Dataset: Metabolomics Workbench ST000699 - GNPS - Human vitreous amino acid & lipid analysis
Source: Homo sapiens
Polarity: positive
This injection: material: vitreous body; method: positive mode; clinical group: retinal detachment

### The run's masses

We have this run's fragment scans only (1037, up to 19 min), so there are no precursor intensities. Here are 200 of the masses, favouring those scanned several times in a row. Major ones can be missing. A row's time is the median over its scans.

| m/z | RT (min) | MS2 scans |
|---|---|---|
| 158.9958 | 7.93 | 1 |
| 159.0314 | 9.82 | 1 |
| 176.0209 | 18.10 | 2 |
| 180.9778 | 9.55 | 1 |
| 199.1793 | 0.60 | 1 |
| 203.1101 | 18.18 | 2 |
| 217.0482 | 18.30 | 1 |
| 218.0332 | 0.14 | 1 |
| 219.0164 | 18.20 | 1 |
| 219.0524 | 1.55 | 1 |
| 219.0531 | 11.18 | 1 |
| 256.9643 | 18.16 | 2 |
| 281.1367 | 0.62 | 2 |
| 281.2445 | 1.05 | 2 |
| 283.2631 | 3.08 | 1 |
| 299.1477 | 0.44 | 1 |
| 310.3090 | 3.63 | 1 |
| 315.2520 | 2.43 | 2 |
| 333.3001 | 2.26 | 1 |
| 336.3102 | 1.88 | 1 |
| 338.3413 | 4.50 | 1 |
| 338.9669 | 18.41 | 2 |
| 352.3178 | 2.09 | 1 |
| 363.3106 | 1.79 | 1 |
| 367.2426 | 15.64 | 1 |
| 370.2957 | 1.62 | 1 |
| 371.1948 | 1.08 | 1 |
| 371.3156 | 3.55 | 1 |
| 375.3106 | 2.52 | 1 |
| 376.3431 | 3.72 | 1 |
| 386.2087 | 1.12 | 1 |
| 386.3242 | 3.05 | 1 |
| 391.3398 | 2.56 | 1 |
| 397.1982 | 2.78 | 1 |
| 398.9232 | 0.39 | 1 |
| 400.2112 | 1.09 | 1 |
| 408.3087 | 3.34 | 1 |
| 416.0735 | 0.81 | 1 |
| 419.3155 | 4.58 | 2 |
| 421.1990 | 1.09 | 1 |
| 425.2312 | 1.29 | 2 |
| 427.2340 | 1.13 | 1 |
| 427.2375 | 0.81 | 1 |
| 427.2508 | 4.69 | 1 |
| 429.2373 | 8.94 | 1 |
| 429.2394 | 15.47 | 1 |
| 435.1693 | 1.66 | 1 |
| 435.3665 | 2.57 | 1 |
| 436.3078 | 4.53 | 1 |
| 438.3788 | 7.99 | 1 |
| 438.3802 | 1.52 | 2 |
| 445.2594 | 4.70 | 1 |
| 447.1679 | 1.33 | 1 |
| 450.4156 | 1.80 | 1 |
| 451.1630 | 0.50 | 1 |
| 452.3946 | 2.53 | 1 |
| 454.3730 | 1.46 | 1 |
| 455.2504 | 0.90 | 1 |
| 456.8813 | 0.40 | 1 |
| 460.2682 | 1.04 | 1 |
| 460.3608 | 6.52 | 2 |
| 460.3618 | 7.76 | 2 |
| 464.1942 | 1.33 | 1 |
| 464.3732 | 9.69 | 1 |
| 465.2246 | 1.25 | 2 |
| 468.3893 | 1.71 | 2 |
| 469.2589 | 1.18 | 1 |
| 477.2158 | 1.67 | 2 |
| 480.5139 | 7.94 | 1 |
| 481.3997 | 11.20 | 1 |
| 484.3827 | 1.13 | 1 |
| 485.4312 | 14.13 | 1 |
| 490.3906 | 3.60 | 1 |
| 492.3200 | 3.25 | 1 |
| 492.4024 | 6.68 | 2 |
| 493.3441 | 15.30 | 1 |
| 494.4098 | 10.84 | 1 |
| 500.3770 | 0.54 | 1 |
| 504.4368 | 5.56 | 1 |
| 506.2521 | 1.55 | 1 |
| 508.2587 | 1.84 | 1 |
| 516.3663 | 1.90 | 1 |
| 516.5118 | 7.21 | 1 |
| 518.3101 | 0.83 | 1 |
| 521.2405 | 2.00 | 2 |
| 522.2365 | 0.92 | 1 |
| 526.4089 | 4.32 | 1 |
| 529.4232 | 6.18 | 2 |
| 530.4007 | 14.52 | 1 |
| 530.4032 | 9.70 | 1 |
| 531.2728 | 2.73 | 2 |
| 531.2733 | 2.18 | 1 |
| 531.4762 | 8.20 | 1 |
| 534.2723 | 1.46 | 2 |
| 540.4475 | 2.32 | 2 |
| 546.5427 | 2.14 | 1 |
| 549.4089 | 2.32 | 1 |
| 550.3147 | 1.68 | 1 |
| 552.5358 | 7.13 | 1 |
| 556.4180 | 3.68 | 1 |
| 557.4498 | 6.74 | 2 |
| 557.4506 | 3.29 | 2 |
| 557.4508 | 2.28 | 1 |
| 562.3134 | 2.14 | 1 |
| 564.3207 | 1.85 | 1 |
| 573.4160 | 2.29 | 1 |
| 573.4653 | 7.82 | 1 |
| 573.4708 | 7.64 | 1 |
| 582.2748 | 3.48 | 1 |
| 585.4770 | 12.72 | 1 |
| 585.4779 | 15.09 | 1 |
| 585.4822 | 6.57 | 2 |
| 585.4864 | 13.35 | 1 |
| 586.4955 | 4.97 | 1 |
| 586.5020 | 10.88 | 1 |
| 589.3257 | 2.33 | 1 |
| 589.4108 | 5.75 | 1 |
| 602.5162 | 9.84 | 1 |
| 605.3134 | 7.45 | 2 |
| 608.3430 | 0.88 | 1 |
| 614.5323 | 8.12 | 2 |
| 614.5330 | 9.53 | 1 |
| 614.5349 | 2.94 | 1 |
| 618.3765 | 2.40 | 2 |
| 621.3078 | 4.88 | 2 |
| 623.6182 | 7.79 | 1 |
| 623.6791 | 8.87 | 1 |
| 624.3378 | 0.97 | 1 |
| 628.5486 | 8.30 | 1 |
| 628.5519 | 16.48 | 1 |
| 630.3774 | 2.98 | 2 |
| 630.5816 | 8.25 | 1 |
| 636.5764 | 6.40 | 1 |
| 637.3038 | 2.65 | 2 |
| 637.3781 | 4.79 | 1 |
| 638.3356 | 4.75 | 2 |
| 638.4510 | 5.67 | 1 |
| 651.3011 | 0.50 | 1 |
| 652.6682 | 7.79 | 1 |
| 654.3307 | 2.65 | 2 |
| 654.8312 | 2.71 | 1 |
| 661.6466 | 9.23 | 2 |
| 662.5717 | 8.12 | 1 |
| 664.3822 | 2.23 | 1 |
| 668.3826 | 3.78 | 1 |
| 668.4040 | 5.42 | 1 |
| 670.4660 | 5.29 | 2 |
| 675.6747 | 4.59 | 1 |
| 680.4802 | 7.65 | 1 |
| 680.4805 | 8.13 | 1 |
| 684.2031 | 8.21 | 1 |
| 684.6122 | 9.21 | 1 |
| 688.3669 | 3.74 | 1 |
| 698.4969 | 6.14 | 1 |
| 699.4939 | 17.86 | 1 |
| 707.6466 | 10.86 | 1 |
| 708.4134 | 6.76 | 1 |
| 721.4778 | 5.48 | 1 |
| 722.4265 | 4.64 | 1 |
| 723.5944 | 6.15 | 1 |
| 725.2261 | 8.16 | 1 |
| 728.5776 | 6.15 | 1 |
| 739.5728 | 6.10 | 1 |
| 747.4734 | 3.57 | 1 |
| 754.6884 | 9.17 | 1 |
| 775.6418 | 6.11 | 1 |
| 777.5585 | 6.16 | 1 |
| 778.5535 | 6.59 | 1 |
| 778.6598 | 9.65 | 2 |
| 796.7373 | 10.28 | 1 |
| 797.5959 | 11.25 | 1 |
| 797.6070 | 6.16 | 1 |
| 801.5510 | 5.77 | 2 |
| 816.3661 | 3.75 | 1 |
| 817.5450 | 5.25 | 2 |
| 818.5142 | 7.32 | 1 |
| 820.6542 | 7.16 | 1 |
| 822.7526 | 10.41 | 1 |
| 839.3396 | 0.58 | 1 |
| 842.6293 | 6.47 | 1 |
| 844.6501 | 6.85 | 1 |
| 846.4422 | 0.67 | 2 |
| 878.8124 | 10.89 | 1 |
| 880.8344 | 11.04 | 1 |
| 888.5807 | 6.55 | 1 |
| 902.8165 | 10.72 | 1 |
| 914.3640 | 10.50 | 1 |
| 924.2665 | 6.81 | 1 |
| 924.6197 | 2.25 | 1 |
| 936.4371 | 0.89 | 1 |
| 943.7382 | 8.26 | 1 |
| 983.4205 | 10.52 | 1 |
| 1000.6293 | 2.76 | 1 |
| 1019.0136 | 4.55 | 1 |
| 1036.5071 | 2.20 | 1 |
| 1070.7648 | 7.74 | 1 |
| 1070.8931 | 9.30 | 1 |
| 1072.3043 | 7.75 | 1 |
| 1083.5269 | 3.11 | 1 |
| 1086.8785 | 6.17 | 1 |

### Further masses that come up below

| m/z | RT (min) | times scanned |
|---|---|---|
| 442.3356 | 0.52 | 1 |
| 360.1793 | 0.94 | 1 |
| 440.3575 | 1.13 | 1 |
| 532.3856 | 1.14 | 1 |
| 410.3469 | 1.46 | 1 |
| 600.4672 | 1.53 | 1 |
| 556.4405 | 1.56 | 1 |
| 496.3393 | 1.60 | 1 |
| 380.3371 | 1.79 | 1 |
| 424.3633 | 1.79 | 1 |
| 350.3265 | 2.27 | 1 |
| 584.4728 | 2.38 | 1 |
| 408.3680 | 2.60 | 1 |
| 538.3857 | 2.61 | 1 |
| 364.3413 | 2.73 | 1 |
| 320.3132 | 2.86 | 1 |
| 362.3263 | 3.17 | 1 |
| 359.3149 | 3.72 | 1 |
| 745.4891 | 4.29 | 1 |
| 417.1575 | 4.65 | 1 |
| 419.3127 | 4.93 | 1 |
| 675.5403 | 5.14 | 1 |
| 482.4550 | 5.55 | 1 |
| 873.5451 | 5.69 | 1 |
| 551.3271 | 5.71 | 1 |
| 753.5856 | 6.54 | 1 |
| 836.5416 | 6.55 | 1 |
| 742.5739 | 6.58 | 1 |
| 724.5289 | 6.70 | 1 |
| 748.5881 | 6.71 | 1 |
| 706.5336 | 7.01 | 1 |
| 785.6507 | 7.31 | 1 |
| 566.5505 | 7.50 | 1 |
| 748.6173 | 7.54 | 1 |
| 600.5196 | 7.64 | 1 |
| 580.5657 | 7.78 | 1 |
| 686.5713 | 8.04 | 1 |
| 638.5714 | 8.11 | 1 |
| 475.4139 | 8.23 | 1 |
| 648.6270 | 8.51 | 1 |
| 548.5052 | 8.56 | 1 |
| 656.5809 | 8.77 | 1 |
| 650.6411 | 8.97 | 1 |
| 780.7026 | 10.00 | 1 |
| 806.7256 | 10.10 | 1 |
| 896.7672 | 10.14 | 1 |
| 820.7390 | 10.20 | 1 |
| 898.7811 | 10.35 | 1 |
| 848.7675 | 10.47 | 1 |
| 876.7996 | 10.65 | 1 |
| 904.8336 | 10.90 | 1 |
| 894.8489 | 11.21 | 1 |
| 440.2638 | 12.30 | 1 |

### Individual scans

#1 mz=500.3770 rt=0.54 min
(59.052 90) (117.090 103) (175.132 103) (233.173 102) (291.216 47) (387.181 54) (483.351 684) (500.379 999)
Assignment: [M+NH4]+ of C24H50O9; a weak lead is PPG (8), CC(O)COC(C)COC(C)COC(C)COC(C)COC(C)COC(C)COC(C)CO or something close to it. Class: Organooxygen compounds.
Candidates for C24H50O9 [M+NH4]+, with the chance of each:
0.19 PPG (8), CC(O)COC(C)COC(C)COC(C)COC(C)COC(C)COC(C)COC(C)CO
0.07 CC(O)COC(C)COC(C)COC(C)COCC(C)OCC(C)OCC(C)OCC(C)O
0.06 OCCCOCCCOCCCOCCCOCCCOCCCOCCCOCCCO
0.68 none of these

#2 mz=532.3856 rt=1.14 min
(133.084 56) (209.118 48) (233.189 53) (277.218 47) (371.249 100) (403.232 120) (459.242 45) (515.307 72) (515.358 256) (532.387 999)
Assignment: [M+NH4]+ of C28H50O8; best candidate, uncertain: CC(C)(C)CC(C)(C)c1ccc(OCCOCCOCCOCCOCCOCCOCCO)cc1. A better scan would help confirm this.
Candidates for C28H50O8 [M+NH4]+, with the chance of each:
0.66 CC(C)(C)CC(C)(C)c1ccc(OCCOCCOCCOCCOCCOCCOCCO)cc1
0.04 CCCCCC(C)(C)c1ccc(OCCOCCOCCOCCOCCOCCOCCO)cc1
0.30 none of these

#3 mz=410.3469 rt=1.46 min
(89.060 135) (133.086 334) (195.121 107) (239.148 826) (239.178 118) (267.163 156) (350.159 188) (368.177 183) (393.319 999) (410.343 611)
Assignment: [M+NH4]+ of C21H44O6; a weak lead is 2-[2-[2-[2-(2-undecoxyethoxy)ethoxy]ethoxy]ethoxy]ethanol, CCCCCCCCCCCOCCOCCOCCOCCOCCO or something close to it.

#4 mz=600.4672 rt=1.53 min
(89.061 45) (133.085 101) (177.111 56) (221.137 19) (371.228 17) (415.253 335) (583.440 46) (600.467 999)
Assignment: [M+NH4]+ of C30H62O10; probably Polidocanol, CCCCCCCCCCCCOCCOCCOCCOCCOCCOCCOCCOCCOCCO or a near isomer. Class: Organooxygen compounds.

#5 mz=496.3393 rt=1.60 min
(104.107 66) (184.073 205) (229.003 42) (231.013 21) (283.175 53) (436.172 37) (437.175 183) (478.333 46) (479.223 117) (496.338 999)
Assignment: Fragments are those of a lysophosphatidylcholine. Mass fits LPC 16:0, C24H50NO7P, as [M+H]+. Branching and the place of the chain on the backbone are not determined.

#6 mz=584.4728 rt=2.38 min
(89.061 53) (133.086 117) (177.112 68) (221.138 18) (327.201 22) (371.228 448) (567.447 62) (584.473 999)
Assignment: [M+NH4]+ of C30H62O9; a weak lead is CCCCCCCCCCCCCCOCCOCCOCCOCCOCCOCCOCCOCCO or something close to it. Class: Organooxygen compounds.
Candidates for C30H62O9 [M+NH4]+, with the chance of each:
0.39 CCCCCCCCCCCCCCOCCOCCOCCOCCOCCOCCOCCOCCO
0.05 CCCCCCCCCCCCC(C)OCCOCCOCCOCCOCCOCCOCCOCCO (in silico)
0.56 none of these

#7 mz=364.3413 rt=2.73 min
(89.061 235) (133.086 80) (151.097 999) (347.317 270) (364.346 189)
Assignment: [M+NH4]+ of C20H42O4; probably 2-[2-(2-tetradecoxyethoxy)ethoxy]ethanol, CCCCCCCCCCCCCCOCCOCCOCCO or a near isomer.

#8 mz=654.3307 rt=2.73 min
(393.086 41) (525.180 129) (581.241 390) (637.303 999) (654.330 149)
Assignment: [M+NH4]+ of C33H50O8P2; best candidate, uncertain: CC(C)(C)c1ccc(OP2(=O)OCC3(CO2)COP(=O)(Oc2ccc(C(C)(C)C)cc2C(C)(C)C)OC3)c(C(C)(C)C)c1.
Candidates for C33H50O8P2 [M+NH4]+, with the chance of each:
0.63 CC(C)(C)c1ccc(OP2(=O)OCC3(CO2)COP(=O)(Oc2ccc(C(C)(C)C)cc2C(C)(C)C)OC3)c(C(C)(C)C)c1
0.37 none of these

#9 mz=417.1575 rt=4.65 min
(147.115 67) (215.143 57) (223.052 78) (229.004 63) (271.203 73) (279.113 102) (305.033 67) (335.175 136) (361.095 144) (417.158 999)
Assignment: Likely CC(C)(C)c1ccc(OP2OCC3(COP(O)OC3)CO2)c(C(C)(C)C)c1 (C19H30O6P2, [M+H]+).
Candidates for C19H30O6P2 [M+H]+, with the chance of each:
0.70 CC(C)(C)c1ccc(OP2OCC3(COP(O)OC3)CO2)c(C(C)(C)C)c1
0.30 none of these

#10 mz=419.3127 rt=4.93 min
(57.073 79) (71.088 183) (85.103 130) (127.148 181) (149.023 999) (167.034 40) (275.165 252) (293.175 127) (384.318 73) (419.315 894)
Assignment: [M+H]+ of C26H42O4; probably Diisononyl phthalate, CC(C)CCCCCCOC(=O)c1ccccc1C(=O)OCCCCCCC(C)C or a near isomer. Class: Benzene and substituted derivatives.

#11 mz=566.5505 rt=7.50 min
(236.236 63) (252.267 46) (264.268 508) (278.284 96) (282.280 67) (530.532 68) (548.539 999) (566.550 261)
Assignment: Cer 18:1;O2/18:0, C36H71NO3, [M+H]+; ceramide by its class-specific fragments.

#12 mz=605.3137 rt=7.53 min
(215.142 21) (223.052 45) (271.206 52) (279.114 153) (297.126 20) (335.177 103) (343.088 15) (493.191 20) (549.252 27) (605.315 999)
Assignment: Level 2: Bis (2,4-di-tert-butylphenyl) pentaerythritol diphosphite | C33H50O6P2 | [M+H]+ | O1CC2(COP1Oc1ccc(C(C)(C)C)cc1C(C)(C)C)COP(Oc1ccc(C(C)(C)C)cc1C(C)(C)C)OC2

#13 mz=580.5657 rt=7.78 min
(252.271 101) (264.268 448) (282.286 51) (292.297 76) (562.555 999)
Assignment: Tentatively the lipid Cer 37:1;O2 (C37H73NO3, [M+H]+).

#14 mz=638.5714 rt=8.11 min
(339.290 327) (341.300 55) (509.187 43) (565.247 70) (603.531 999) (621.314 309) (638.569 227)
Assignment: [M+NH4]+ of DG 18:1_18:1, C39H72O5 (rule-based lipid annotation).

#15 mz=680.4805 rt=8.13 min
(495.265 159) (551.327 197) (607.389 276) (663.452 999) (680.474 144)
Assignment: [M+NH4]+ of C42H63O4P; probably Tris(2,4-di-tert-butylphenyl)phosphate, CC(C)(C)c1ccc(OP(=O)(Oc2ccc(C(C)(C)C)cc2C(C)(C)C)Oc2ccc(C(C)(C)C)cc2C(C)(C)C)c(C(C)(C)C)c1 or a near isomer. Class: Organic phosphoric acids and derivatives.
Candidates for C42H63O4P [M+NH4]+, with the chance of each:
0.49 Tris(2,4-di-tert-butylphenyl)phosphate, CC(C)(C)c1ccc(OP(=O)(Oc2ccc(C(C)(C)C)cc2C(C)(C)C)Oc2ccc(C(C)(C)C)cc2C(C)(C)C)c(C(C)(C)C)c1
0.04 tris(3,5-ditert-butylphenyl) phosphate, CC(C)(C)c1cc(OP(=O)(Oc2cc(C(C)(C)C)cc(C(C)(C)C)c2)Oc2cc(C(C)(C)C)cc(C(C)(C)C)c2)cc(C(C)(C)C)c1
0.47 none of these

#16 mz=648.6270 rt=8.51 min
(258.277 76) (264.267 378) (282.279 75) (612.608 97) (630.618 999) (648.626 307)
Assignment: ceramide; Cer 18:1;O2/24:1; C42H81NO3; [M+H]+.

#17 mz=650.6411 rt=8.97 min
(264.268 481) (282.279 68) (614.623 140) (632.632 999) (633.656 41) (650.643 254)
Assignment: [M+H]+ of Cer 18:1;O2/24:0, C42H83NO3 (rule-based lipid annotation). Double-bond positions are not determined.

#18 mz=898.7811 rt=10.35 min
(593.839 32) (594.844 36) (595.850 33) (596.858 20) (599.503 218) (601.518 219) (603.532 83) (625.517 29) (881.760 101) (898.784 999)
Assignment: Level 3: TG 54:5 | C57H100O6 | [M+NH4]+. Sum composition; the individual chains are not resolved.

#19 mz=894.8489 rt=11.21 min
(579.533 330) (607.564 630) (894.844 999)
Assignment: Level 3: TG 53:0 | C56H108O6 | [M+NH4]+.

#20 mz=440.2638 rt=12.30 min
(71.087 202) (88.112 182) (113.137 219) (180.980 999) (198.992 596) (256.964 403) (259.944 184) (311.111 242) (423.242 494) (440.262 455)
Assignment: [M+NH4]+ of C20H38O7S; a weak lead is Docusate, CCCCC(CC)COC(=O)CC(C(=O)OCC(CC)CCCC)S(=O)(=O)O or something close to it. Class: Fatty Acyls.
Candidates for C20H38O7S [M+NH4]+, with the chance of each:
0.12 Docusate, CCCCC(CC)COC(=O)CC(C(=O)OCC(CC)CCCC)S(=O)(=O)O
0.12 1,4-dioctoxy-1,4-dioxobutane-2-sulfonic acid, CCCCCCCCOC(=O)CC(C(=O)OCCCCCCCC)S(=O)(=O)O
0.06 1,4-di(octan-3-yloxy)-1,4-dioxobutane-2-sulfonic acid, CCCCCC(CC)OC(=O)CC(C(=O)OC(CC)CCCCC)S(=O)(=O)O
0.05 1,4-bis(2-methylheptoxy)-1,4-dioxobutane-2-sulfonic acid, CCCCCC(C)COC(=O)CC(C(=O)OCC(C)CCCCC)S(=O)(=O)O
0.03 1,4-di(octan-2-yloxy)-1,4-dioxobutane-2-sulfonic acid, CCCCCCC(C)OC(=O)CC(C(=O)OC(C)CCCCCC)S(=O)(=O)O
0.62 none of these

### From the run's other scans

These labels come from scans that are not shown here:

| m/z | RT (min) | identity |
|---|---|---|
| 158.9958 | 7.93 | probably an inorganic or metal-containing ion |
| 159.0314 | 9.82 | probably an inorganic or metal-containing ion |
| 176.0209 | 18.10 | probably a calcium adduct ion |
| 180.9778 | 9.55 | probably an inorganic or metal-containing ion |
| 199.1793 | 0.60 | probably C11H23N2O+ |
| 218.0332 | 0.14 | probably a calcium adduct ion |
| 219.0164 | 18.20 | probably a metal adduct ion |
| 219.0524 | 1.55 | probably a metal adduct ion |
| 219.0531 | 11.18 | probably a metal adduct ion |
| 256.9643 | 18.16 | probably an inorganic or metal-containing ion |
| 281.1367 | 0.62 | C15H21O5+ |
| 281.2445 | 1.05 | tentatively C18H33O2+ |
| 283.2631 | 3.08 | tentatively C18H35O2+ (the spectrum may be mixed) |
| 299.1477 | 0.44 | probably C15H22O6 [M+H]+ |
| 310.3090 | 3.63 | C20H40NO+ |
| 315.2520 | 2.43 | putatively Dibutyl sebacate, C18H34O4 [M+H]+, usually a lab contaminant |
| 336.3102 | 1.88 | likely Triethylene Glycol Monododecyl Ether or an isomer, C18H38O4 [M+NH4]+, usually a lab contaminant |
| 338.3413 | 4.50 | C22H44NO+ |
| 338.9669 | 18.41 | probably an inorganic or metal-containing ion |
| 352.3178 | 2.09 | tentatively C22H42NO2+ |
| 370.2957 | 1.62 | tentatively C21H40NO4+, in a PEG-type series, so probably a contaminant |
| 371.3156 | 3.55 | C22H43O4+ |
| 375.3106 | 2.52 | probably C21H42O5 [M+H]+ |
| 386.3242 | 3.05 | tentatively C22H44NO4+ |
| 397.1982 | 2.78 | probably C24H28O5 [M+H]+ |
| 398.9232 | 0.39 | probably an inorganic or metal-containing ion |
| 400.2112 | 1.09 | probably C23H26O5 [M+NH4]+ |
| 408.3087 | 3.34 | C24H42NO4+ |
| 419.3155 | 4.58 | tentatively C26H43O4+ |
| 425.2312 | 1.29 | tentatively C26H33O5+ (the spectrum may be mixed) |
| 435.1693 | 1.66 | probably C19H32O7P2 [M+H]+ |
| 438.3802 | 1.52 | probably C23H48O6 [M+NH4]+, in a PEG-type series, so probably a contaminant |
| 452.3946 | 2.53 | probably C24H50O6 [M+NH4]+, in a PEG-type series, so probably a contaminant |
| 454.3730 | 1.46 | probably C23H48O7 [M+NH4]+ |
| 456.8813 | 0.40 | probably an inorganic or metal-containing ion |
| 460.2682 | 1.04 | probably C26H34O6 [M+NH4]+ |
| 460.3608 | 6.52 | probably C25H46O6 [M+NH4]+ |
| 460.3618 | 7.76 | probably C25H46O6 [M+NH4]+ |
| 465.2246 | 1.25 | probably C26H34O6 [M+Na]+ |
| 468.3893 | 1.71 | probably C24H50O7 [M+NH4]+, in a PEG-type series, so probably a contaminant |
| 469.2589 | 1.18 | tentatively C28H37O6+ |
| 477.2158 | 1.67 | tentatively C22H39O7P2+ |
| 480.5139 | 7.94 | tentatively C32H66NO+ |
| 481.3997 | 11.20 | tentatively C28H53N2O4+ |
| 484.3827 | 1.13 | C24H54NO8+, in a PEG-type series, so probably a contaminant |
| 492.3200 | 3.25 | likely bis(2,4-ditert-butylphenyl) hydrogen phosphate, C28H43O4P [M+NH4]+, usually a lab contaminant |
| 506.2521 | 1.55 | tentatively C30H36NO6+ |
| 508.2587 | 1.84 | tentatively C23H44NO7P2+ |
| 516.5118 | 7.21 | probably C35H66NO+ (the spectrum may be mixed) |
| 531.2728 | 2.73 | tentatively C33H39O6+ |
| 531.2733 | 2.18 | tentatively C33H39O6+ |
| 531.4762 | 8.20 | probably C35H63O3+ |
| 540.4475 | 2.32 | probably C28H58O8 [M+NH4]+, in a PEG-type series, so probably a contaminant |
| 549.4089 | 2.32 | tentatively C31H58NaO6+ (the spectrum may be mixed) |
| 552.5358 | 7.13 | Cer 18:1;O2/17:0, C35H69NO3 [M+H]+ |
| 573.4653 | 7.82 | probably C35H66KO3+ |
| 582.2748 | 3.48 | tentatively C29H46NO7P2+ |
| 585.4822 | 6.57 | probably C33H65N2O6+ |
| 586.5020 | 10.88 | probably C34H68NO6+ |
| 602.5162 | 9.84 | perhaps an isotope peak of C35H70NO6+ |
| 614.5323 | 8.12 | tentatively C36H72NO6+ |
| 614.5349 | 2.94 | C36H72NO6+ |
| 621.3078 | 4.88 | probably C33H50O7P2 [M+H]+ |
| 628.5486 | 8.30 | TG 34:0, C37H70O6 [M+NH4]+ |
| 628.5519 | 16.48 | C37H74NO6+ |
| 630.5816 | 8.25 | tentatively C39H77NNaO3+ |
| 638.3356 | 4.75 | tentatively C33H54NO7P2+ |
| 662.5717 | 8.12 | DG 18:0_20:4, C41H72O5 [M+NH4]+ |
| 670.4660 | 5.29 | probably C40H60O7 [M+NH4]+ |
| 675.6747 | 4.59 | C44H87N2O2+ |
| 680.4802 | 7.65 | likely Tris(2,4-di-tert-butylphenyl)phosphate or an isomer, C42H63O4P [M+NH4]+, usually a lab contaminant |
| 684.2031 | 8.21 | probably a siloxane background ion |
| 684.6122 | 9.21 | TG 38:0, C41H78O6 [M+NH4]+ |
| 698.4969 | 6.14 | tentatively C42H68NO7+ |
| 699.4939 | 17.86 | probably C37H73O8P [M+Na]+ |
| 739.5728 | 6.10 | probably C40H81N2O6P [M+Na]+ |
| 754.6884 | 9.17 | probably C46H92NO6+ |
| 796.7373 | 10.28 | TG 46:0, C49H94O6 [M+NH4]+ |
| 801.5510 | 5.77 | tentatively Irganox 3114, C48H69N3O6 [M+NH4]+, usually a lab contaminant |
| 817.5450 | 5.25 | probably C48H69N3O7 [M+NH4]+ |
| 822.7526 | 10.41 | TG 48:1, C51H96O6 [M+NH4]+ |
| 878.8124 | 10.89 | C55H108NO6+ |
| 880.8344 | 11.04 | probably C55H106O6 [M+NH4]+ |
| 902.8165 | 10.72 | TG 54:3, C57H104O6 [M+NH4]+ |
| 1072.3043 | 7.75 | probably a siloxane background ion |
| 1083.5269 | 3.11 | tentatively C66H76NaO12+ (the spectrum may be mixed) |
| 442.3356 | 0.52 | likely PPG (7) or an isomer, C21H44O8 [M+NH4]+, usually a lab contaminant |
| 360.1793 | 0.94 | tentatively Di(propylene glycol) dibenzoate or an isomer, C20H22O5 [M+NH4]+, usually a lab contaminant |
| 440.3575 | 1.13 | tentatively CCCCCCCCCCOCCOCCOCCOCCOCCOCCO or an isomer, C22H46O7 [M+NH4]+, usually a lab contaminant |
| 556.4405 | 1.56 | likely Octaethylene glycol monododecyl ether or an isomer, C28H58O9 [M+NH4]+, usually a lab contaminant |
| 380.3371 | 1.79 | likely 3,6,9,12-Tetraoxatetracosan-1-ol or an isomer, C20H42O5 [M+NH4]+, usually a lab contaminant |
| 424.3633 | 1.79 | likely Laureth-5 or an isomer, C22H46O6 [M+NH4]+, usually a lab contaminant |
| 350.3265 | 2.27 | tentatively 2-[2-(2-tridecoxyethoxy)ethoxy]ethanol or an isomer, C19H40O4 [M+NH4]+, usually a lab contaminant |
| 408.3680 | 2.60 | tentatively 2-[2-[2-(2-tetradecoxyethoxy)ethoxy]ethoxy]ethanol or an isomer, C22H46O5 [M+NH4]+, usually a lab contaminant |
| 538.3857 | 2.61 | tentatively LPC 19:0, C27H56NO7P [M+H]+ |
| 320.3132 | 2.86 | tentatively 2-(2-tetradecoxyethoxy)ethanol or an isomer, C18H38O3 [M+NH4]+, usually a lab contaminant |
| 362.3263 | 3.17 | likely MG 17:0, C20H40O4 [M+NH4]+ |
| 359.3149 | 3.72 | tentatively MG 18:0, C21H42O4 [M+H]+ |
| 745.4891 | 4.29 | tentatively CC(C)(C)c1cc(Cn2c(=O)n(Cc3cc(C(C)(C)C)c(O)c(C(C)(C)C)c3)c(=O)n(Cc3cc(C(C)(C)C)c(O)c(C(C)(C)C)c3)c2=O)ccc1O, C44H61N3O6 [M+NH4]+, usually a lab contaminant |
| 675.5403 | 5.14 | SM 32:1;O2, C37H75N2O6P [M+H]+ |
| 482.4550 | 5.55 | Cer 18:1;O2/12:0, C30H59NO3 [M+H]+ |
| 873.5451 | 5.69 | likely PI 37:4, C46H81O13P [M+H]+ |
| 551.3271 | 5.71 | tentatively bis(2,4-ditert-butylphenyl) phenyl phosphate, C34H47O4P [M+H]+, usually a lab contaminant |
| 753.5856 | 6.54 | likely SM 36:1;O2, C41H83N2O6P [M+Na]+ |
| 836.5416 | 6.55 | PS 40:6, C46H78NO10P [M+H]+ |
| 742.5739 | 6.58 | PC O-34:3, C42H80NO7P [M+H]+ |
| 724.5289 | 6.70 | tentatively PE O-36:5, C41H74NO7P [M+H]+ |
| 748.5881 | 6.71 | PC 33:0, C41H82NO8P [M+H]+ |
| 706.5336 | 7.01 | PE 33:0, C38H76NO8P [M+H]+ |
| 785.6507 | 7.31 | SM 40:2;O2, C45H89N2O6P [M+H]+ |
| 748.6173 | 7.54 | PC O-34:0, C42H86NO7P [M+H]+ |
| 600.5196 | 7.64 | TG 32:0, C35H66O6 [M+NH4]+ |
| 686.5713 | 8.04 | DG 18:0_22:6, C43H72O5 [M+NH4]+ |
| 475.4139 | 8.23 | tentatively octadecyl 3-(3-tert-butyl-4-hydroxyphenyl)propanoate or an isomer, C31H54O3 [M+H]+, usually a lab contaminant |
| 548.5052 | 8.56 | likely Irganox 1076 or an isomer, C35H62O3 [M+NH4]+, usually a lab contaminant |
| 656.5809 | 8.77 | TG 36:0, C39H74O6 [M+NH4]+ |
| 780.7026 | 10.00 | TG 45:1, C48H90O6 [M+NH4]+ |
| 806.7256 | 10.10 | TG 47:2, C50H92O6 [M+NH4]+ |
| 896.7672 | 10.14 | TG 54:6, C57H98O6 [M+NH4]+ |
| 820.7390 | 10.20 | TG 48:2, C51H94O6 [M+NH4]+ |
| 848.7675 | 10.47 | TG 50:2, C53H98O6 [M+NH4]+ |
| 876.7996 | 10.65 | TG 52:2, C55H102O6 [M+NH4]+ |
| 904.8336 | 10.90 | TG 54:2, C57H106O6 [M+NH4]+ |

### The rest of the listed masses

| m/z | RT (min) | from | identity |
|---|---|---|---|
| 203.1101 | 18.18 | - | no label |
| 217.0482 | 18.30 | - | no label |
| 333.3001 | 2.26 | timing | probably [M+H]+ of the molecule that gives 350.3265 (tentatively 2-[2-(2-tridecoxyethoxy)ethoxy]ethanol or an isomer), usually a lab contaminant |
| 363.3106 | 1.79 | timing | probably [M+H]+ of the molecule that gives 380.3371 (likely 3,6,9,12-Tetraoxatetracosan-1-ol or an isomer), usually a lab contaminant |
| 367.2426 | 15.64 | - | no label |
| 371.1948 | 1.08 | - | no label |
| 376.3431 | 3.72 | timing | probably [M+NH4]+ of the molecule that gives 359.3149 (tentatively MG 18:0) |
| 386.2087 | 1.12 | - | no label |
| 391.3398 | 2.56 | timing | probably [M+H]+ of the molecule that gives 408.3680 (C22H46O5), usually a lab contaminant |
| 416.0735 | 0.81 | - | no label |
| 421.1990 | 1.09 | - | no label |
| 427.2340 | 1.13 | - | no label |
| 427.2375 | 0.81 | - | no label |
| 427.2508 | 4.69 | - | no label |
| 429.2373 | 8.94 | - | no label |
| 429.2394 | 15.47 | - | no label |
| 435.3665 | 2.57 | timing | probably [M+H]+ of the molecule that gives 452.3946 (C24H50O6), in a PEG-type series, so probably a contaminant |
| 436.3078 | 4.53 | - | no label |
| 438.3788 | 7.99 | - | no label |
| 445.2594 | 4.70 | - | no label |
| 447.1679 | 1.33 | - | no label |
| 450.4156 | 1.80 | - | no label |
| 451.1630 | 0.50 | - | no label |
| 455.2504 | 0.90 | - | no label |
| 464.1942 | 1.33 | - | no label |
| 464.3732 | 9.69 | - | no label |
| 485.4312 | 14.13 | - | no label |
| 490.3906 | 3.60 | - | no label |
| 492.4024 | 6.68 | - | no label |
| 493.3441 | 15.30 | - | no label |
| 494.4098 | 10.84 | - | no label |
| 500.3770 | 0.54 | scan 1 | tentatively PPG (8) or an isomer, C24H50O9 [M+NH4]+, usually a lab contaminant |
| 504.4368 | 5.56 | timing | probably [M+Na]+ of the molecule that gives 482.4550 (Cer 18:1;O2/12:0) |
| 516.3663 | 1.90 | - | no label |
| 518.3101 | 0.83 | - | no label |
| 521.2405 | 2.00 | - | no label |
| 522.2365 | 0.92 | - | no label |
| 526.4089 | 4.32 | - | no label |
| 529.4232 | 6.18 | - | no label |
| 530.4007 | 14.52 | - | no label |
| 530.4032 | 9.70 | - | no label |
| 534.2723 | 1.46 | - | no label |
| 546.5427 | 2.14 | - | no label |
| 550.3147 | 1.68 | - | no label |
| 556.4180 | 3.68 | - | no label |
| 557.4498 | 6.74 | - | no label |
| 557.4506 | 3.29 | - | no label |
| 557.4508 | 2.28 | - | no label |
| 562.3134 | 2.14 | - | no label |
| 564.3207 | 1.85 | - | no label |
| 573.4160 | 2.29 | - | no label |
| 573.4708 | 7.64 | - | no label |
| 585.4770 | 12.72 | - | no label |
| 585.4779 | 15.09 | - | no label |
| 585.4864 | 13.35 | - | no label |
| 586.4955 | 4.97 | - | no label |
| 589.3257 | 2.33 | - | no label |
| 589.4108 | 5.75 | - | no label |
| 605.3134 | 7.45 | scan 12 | putatively Bis (2,4-di-tert-butylphenyl) pentaerythritol diphosphite, C33H50O6P2 [M+H]+, usually a lab contaminant |
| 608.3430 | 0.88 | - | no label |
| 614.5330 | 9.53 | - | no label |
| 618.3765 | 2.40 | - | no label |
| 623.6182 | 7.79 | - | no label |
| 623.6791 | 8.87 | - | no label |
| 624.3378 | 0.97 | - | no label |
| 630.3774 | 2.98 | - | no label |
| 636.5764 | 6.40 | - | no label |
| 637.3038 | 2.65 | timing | probably [M+H]+ of the molecule that gives 654.3307 (C33H50O8P2), usually a lab contaminant |
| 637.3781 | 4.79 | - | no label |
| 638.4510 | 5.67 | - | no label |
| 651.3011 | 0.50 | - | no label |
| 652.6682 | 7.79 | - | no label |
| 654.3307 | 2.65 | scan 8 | tentatively CC(C)(C)c1ccc(OP2(=O)OCC3(CO2)COP(=O)(Oc2ccc(C(C)(C)C)cc2C(C)(C)C)OC3)c(C(C)(C)C)c1, C33H50O8P2 [M+NH4]+, usually a lab contaminant |
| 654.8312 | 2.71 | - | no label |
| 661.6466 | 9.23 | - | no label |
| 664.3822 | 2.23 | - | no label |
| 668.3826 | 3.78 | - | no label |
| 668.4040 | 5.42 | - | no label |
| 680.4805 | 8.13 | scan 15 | likely Tris(2,4-di-tert-butylphenyl)phosphate or an isomer, C42H63O4P [M+NH4]+, usually a lab contaminant |
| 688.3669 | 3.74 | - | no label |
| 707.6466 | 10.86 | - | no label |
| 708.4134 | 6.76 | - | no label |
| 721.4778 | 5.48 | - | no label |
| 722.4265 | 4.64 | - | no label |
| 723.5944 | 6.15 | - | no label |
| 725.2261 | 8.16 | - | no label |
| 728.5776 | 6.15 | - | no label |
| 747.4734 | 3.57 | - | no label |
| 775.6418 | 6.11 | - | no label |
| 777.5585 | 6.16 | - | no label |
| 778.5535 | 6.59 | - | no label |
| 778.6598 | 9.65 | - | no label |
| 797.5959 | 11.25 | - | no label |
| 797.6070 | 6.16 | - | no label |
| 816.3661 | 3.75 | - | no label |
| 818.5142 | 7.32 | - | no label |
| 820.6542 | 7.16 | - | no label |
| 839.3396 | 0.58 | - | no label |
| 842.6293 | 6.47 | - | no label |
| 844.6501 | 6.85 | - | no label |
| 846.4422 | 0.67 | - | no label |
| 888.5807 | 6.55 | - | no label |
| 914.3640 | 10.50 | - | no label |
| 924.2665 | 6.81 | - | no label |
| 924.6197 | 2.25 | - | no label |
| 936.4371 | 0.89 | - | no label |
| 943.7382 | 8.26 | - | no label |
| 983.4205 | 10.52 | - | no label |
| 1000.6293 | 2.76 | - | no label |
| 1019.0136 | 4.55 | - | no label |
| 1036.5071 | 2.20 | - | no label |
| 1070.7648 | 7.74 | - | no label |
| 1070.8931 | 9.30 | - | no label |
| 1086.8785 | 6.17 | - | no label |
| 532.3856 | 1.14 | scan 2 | tentatively CC(C)(C)CC(C)(C)c1ccc(OCCOCCOCCOCCOCCOCCOCCO)cc1, C28H50O8 [M+NH4]+, usually a lab contaminant |
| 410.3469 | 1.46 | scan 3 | tentatively 2-[2-[2-[2-(2-undecoxyethoxy)ethoxy]ethoxy]ethoxy]ethanol or an isomer, C21H44O6 [M+NH4]+, usually a lab contaminant |
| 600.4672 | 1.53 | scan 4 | likely Polidocanol or an isomer, C30H62O10 [M+NH4]+, usually a lab contaminant |
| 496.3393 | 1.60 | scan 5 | LPC 16:0, C24H50NO7P [M+H]+ |
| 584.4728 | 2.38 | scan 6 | tentatively CCCCCCCCCCCCCCOCCOCCOCCOCCOCCOCCOCCOCCO or an isomer, C30H62O9 [M+NH4]+, usually a lab contaminant |
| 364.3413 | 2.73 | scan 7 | likely 2-[2-(2-tetradecoxyethoxy)ethoxy]ethanol or an isomer, C20H42O4 [M+NH4]+, usually a lab contaminant |
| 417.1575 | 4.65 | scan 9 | likely CC(C)(C)c1ccc(OP2OCC3(COP(O)OC3)CO2)c(C(C)(C)C)c1, C19H30O6P2 [M+H]+, usually a lab contaminant |
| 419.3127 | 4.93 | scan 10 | likely Diisononyl phthalate or an isomer, C26H42O4 [M+H]+, usually a lab contaminant |
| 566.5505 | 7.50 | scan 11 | Cer 18:1;O2/18:0, C36H71NO3 [M+H]+ |
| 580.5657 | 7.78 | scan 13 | tentatively Cer 37:1;O2, C37H73NO3 [M+H]+ |
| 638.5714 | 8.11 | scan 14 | DG 18:1_18:1, C39H72O5 [M+NH4]+ |
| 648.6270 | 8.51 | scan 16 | Cer 18:1;O2/24:1, C42H81NO3 [M+H]+ |
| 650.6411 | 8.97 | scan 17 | Cer 18:1;O2/24:0, C42H83NO3 [M+H]+ |
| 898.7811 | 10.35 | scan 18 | TG 54:5, C57H100O6 [M+NH4]+ |
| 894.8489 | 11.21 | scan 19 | TG 53:0, C56H108O6 [M+NH4]+ |
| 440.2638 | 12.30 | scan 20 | tentatively Docusate or an isomer, C20H38O7S [M+NH4]+, usually a lab contaminant |

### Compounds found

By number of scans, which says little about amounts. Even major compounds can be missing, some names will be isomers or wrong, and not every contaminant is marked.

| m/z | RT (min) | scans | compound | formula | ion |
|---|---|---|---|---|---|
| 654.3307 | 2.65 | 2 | tentatively CC(C)(C)c1ccc(OP2(=O)OCC3(CO2)COP(=O)(Oc2ccc(C(C)(C)C)cc2C(C)(C)C)OC3)c(C(C)(C)C)c1, usually a lab contaminant | C33H50O8P2 | [M+NH4]+ |
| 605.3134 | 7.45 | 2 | putatively Bis (2,4-di-tert-butylphenyl) pentaerythritol diphosphite, usually a lab contaminant | C33H50O6P2 | [M+H]+ |
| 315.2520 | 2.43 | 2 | putatively Dibutyl sebacate, usually a lab contaminant | C18H34O4 | [M+H]+ |
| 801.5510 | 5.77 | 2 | tentatively Irganox 3114, usually a lab contaminant | C48H69N3O6 | [M+NH4]+ |
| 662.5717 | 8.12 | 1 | DG 18:0_20:4 | C41H72O5 | [M+NH4]+ |
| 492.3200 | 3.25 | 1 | likely bis(2,4-ditert-butylphenyl) hydrogen phosphate, usually a lab contaminant | C28H43O4P | [M+NH4]+ |
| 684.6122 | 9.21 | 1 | TG 38:0 | C41H78O6 | [M+NH4]+ |
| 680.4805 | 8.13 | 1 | likely Tris(2,4-di-tert-butylphenyl)phosphate or an isomer, usually a lab contaminant | C42H63O4P | [M+NH4]+ |
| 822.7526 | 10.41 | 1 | TG 48:1 | C51H96O6 | [M+NH4]+ |
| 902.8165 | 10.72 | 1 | TG 54:3 | C57H104O6 | [M+NH4]+ |
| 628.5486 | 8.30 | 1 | TG 34:0 | C37H70O6 | [M+NH4]+ |
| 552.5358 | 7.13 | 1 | Cer 18:1;O2/17:0 | C35H69NO3 | [M+H]+ |
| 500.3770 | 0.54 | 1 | tentatively PPG (8) or an isomer, usually a lab contaminant | C24H50O9 | [M+NH4]+ |
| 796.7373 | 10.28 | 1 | TG 46:0 | C49H94O6 | [M+NH4]+ |
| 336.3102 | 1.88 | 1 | likely Triethylene Glycol Monododecyl Ether or an isomer, usually a lab contaminant | C18H38O4 | [M+NH4]+ |
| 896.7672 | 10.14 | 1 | TG 54:6 | C57H98O6 | [M+NH4]+ |
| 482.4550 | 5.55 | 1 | Cer 18:1;O2/12:0 | C30H59NO3 | [M+H]+ |
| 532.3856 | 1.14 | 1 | tentatively CC(C)(C)CC(C)(C)c1ccc(OCCOCCOCCOCCOCCOCCOCCO)cc1, usually a lab contaminant | C28H50O8 | [M+NH4]+ |
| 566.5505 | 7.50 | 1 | Cer 18:1;O2/18:0 | C36H71NO3 | [M+H]+ |
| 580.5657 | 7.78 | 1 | tentatively Cer 37:1;O2 | C37H73NO3 | [M+H]+ |
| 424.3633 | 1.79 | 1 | likely Laureth-5 or an isomer, usually a lab contaminant | C22H46O6 | [M+NH4]+ |
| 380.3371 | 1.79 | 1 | likely 3,6,9,12-Tetraoxatetracosan-1-ol or an isomer, usually a lab contaminant | C20H42O5 | [M+NH4]+ |
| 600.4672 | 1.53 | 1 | likely Polidocanol or an isomer, usually a lab contaminant | C30H62O10 | [M+NH4]+ |
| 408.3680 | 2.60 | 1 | tentatively 2-[2-[2-(2-tetradecoxyethoxy)ethoxy]ethoxy]ethanol or an isomer, usually a lab contaminant | C22H46O5 | [M+NH4]+ |
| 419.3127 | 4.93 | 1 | likely Diisononyl phthalate or an isomer, usually a lab contaminant | C26H42O4 | [M+H]+ |
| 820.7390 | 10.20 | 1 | TG 48:2 | C51H94O6 | [M+NH4]+ |
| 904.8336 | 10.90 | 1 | TG 54:2 | C57H106O6 | [M+NH4]+ |
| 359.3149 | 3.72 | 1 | tentatively MG 18:0 | C21H42O4 | [M+H]+ |
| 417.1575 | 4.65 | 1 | likely CC(C)(C)c1ccc(OP2OCC3(COP(O)OC3)CO2)c(C(C)(C)C)c1, usually a lab contaminant | C19H30O6P2 | [M+H]+ |
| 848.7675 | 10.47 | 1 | TG 50:2 | C53H98O6 | [M+NH4]+ |
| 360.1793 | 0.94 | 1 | tentatively Di(propylene glycol) dibenzoate or an isomer, usually a lab contaminant | C20H22O5 | [M+NH4]+ |
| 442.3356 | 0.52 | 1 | likely PPG (7) or an isomer, usually a lab contaminant | C21H44O8 | [M+NH4]+ |
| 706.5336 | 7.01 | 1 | PE 33:0 | C38H76NO8P | [M+H]+ |
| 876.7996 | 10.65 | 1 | TG 52:2 | C55H102O6 | [M+NH4]+ |
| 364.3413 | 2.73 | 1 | likely 2-[2-(2-tetradecoxyethoxy)ethoxy]ethanol or an isomer, usually a lab contaminant | C20H42O4 | [M+NH4]+ |
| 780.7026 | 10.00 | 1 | TG 45:1 | C48H90O6 | [M+NH4]+ |
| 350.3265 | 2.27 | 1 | tentatively 2-[2-(2-tridecoxyethoxy)ethoxy]ethanol or an isomer, usually a lab contaminant | C19H40O4 | [M+NH4]+ |
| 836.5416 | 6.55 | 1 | PS 40:6 | C46H78NO10P | [M+H]+ |
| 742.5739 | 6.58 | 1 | PC O-34:3 | C42H80NO7P | [M+H]+ |
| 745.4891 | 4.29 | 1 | tentatively CC(C)(C)c1cc(Cn2c(=O)n(Cc3cc(C(C)(C)C)c(O)c(C(C)(C)C)c3)c(=O)n(Cc3cc(C(C)(C)C)c(O)c(C(C)(C)C)c3)c2=O)ccc1O, usually a lab contaminant | C44H61N3O6 | [M+NH4]+ |
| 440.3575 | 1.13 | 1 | tentatively CCCCCCCCCCOCCOCCOCCOCCOCCOCCO or an isomer, usually a lab contaminant | C22H46O7 | [M+NH4]+ |
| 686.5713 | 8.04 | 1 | DG 18:0_22:6 | C43H72O5 | [M+NH4]+ |
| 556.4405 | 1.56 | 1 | likely Octaethylene glycol monododecyl ether or an isomer, usually a lab contaminant | C28H58O9 | [M+NH4]+ |
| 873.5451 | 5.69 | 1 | likely PI 37:4 | C46H81O13P | [M+H]+ |
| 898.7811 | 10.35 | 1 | TG 54:5 | C57H100O6 | [M+NH4]+ |
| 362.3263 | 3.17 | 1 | likely MG 17:0 | C20H40O4 | [M+NH4]+ |
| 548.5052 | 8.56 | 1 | likely Irganox 1076 or an isomer, usually a lab contaminant | C35H62O3 | [M+NH4]+ |
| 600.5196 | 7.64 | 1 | TG 32:0 | C35H66O6 | [M+NH4]+ |
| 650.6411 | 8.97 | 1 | Cer 18:1;O2/24:0 | C42H83NO3 | [M+H]+ |
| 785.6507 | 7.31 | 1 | SM 40:2;O2 | C45H89N2O6P | [M+H]+ |
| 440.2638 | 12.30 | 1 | tentatively Docusate or an isomer, usually a lab contaminant | C20H38O7S | [M+NH4]+ |
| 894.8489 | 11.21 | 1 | TG 53:0 | C56H108O6 | [M+NH4]+ |
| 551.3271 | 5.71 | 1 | tentatively bis(2,4-ditert-butylphenyl) phenyl phosphate, usually a lab contaminant | C34H47O4P | [M+H]+ |
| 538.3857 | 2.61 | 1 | tentatively LPC 19:0 | C27H56NO7P | [M+H]+ |
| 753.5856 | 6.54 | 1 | likely SM 36:1;O2 | C41H83N2O6P | [M+Na]+ |
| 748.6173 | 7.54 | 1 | PC O-34:0 | C42H86NO7P | [M+H]+ |
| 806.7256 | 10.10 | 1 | TG 47:2 | C50H92O6 | [M+NH4]+ |
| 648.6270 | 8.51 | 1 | Cer 18:1;O2/24:1 | C42H81NO3 | [M+H]+ |
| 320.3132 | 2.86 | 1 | tentatively 2-(2-tetradecoxyethoxy)ethanol or an isomer, usually a lab contaminant | C18H38O3 | [M+NH4]+ |
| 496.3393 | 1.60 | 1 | LPC 16:0 | C24H50NO7P | [M+H]+ |
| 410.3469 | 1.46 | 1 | tentatively 2-[2-[2-[2-(2-undecoxyethoxy)ethoxy]ethoxy]ethoxy]ethanol or an isomer, usually a lab contaminant | C21H44O6 | [M+NH4]+ |
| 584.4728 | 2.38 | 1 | tentatively CCCCCCCCCCCCCCOCCOCCOCCOCCOCCOCCOCCOCCO or an isomer, usually a lab contaminant | C30H62O9 | [M+NH4]+ |
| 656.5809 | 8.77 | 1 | TG 36:0 | C39H74O6 | [M+NH4]+ |
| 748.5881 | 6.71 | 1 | PC 33:0 | C41H82NO8P | [M+H]+ |
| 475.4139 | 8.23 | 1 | tentatively octadecyl 3-(3-tert-butyl-4-hydroxyphenyl)propanoate or an isomer, usually a lab contaminant | C31H54O3 | [M+H]+ |
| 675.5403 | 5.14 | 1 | SM 32:1;O2 | C37H75N2O6P | [M+H]+ |
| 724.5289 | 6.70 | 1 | tentatively PE O-36:5 | C41H74NO7P | [M+H]+ |
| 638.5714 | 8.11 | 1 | DG 18:1_18:1 | C39H72O5 | [M+NH4]+ |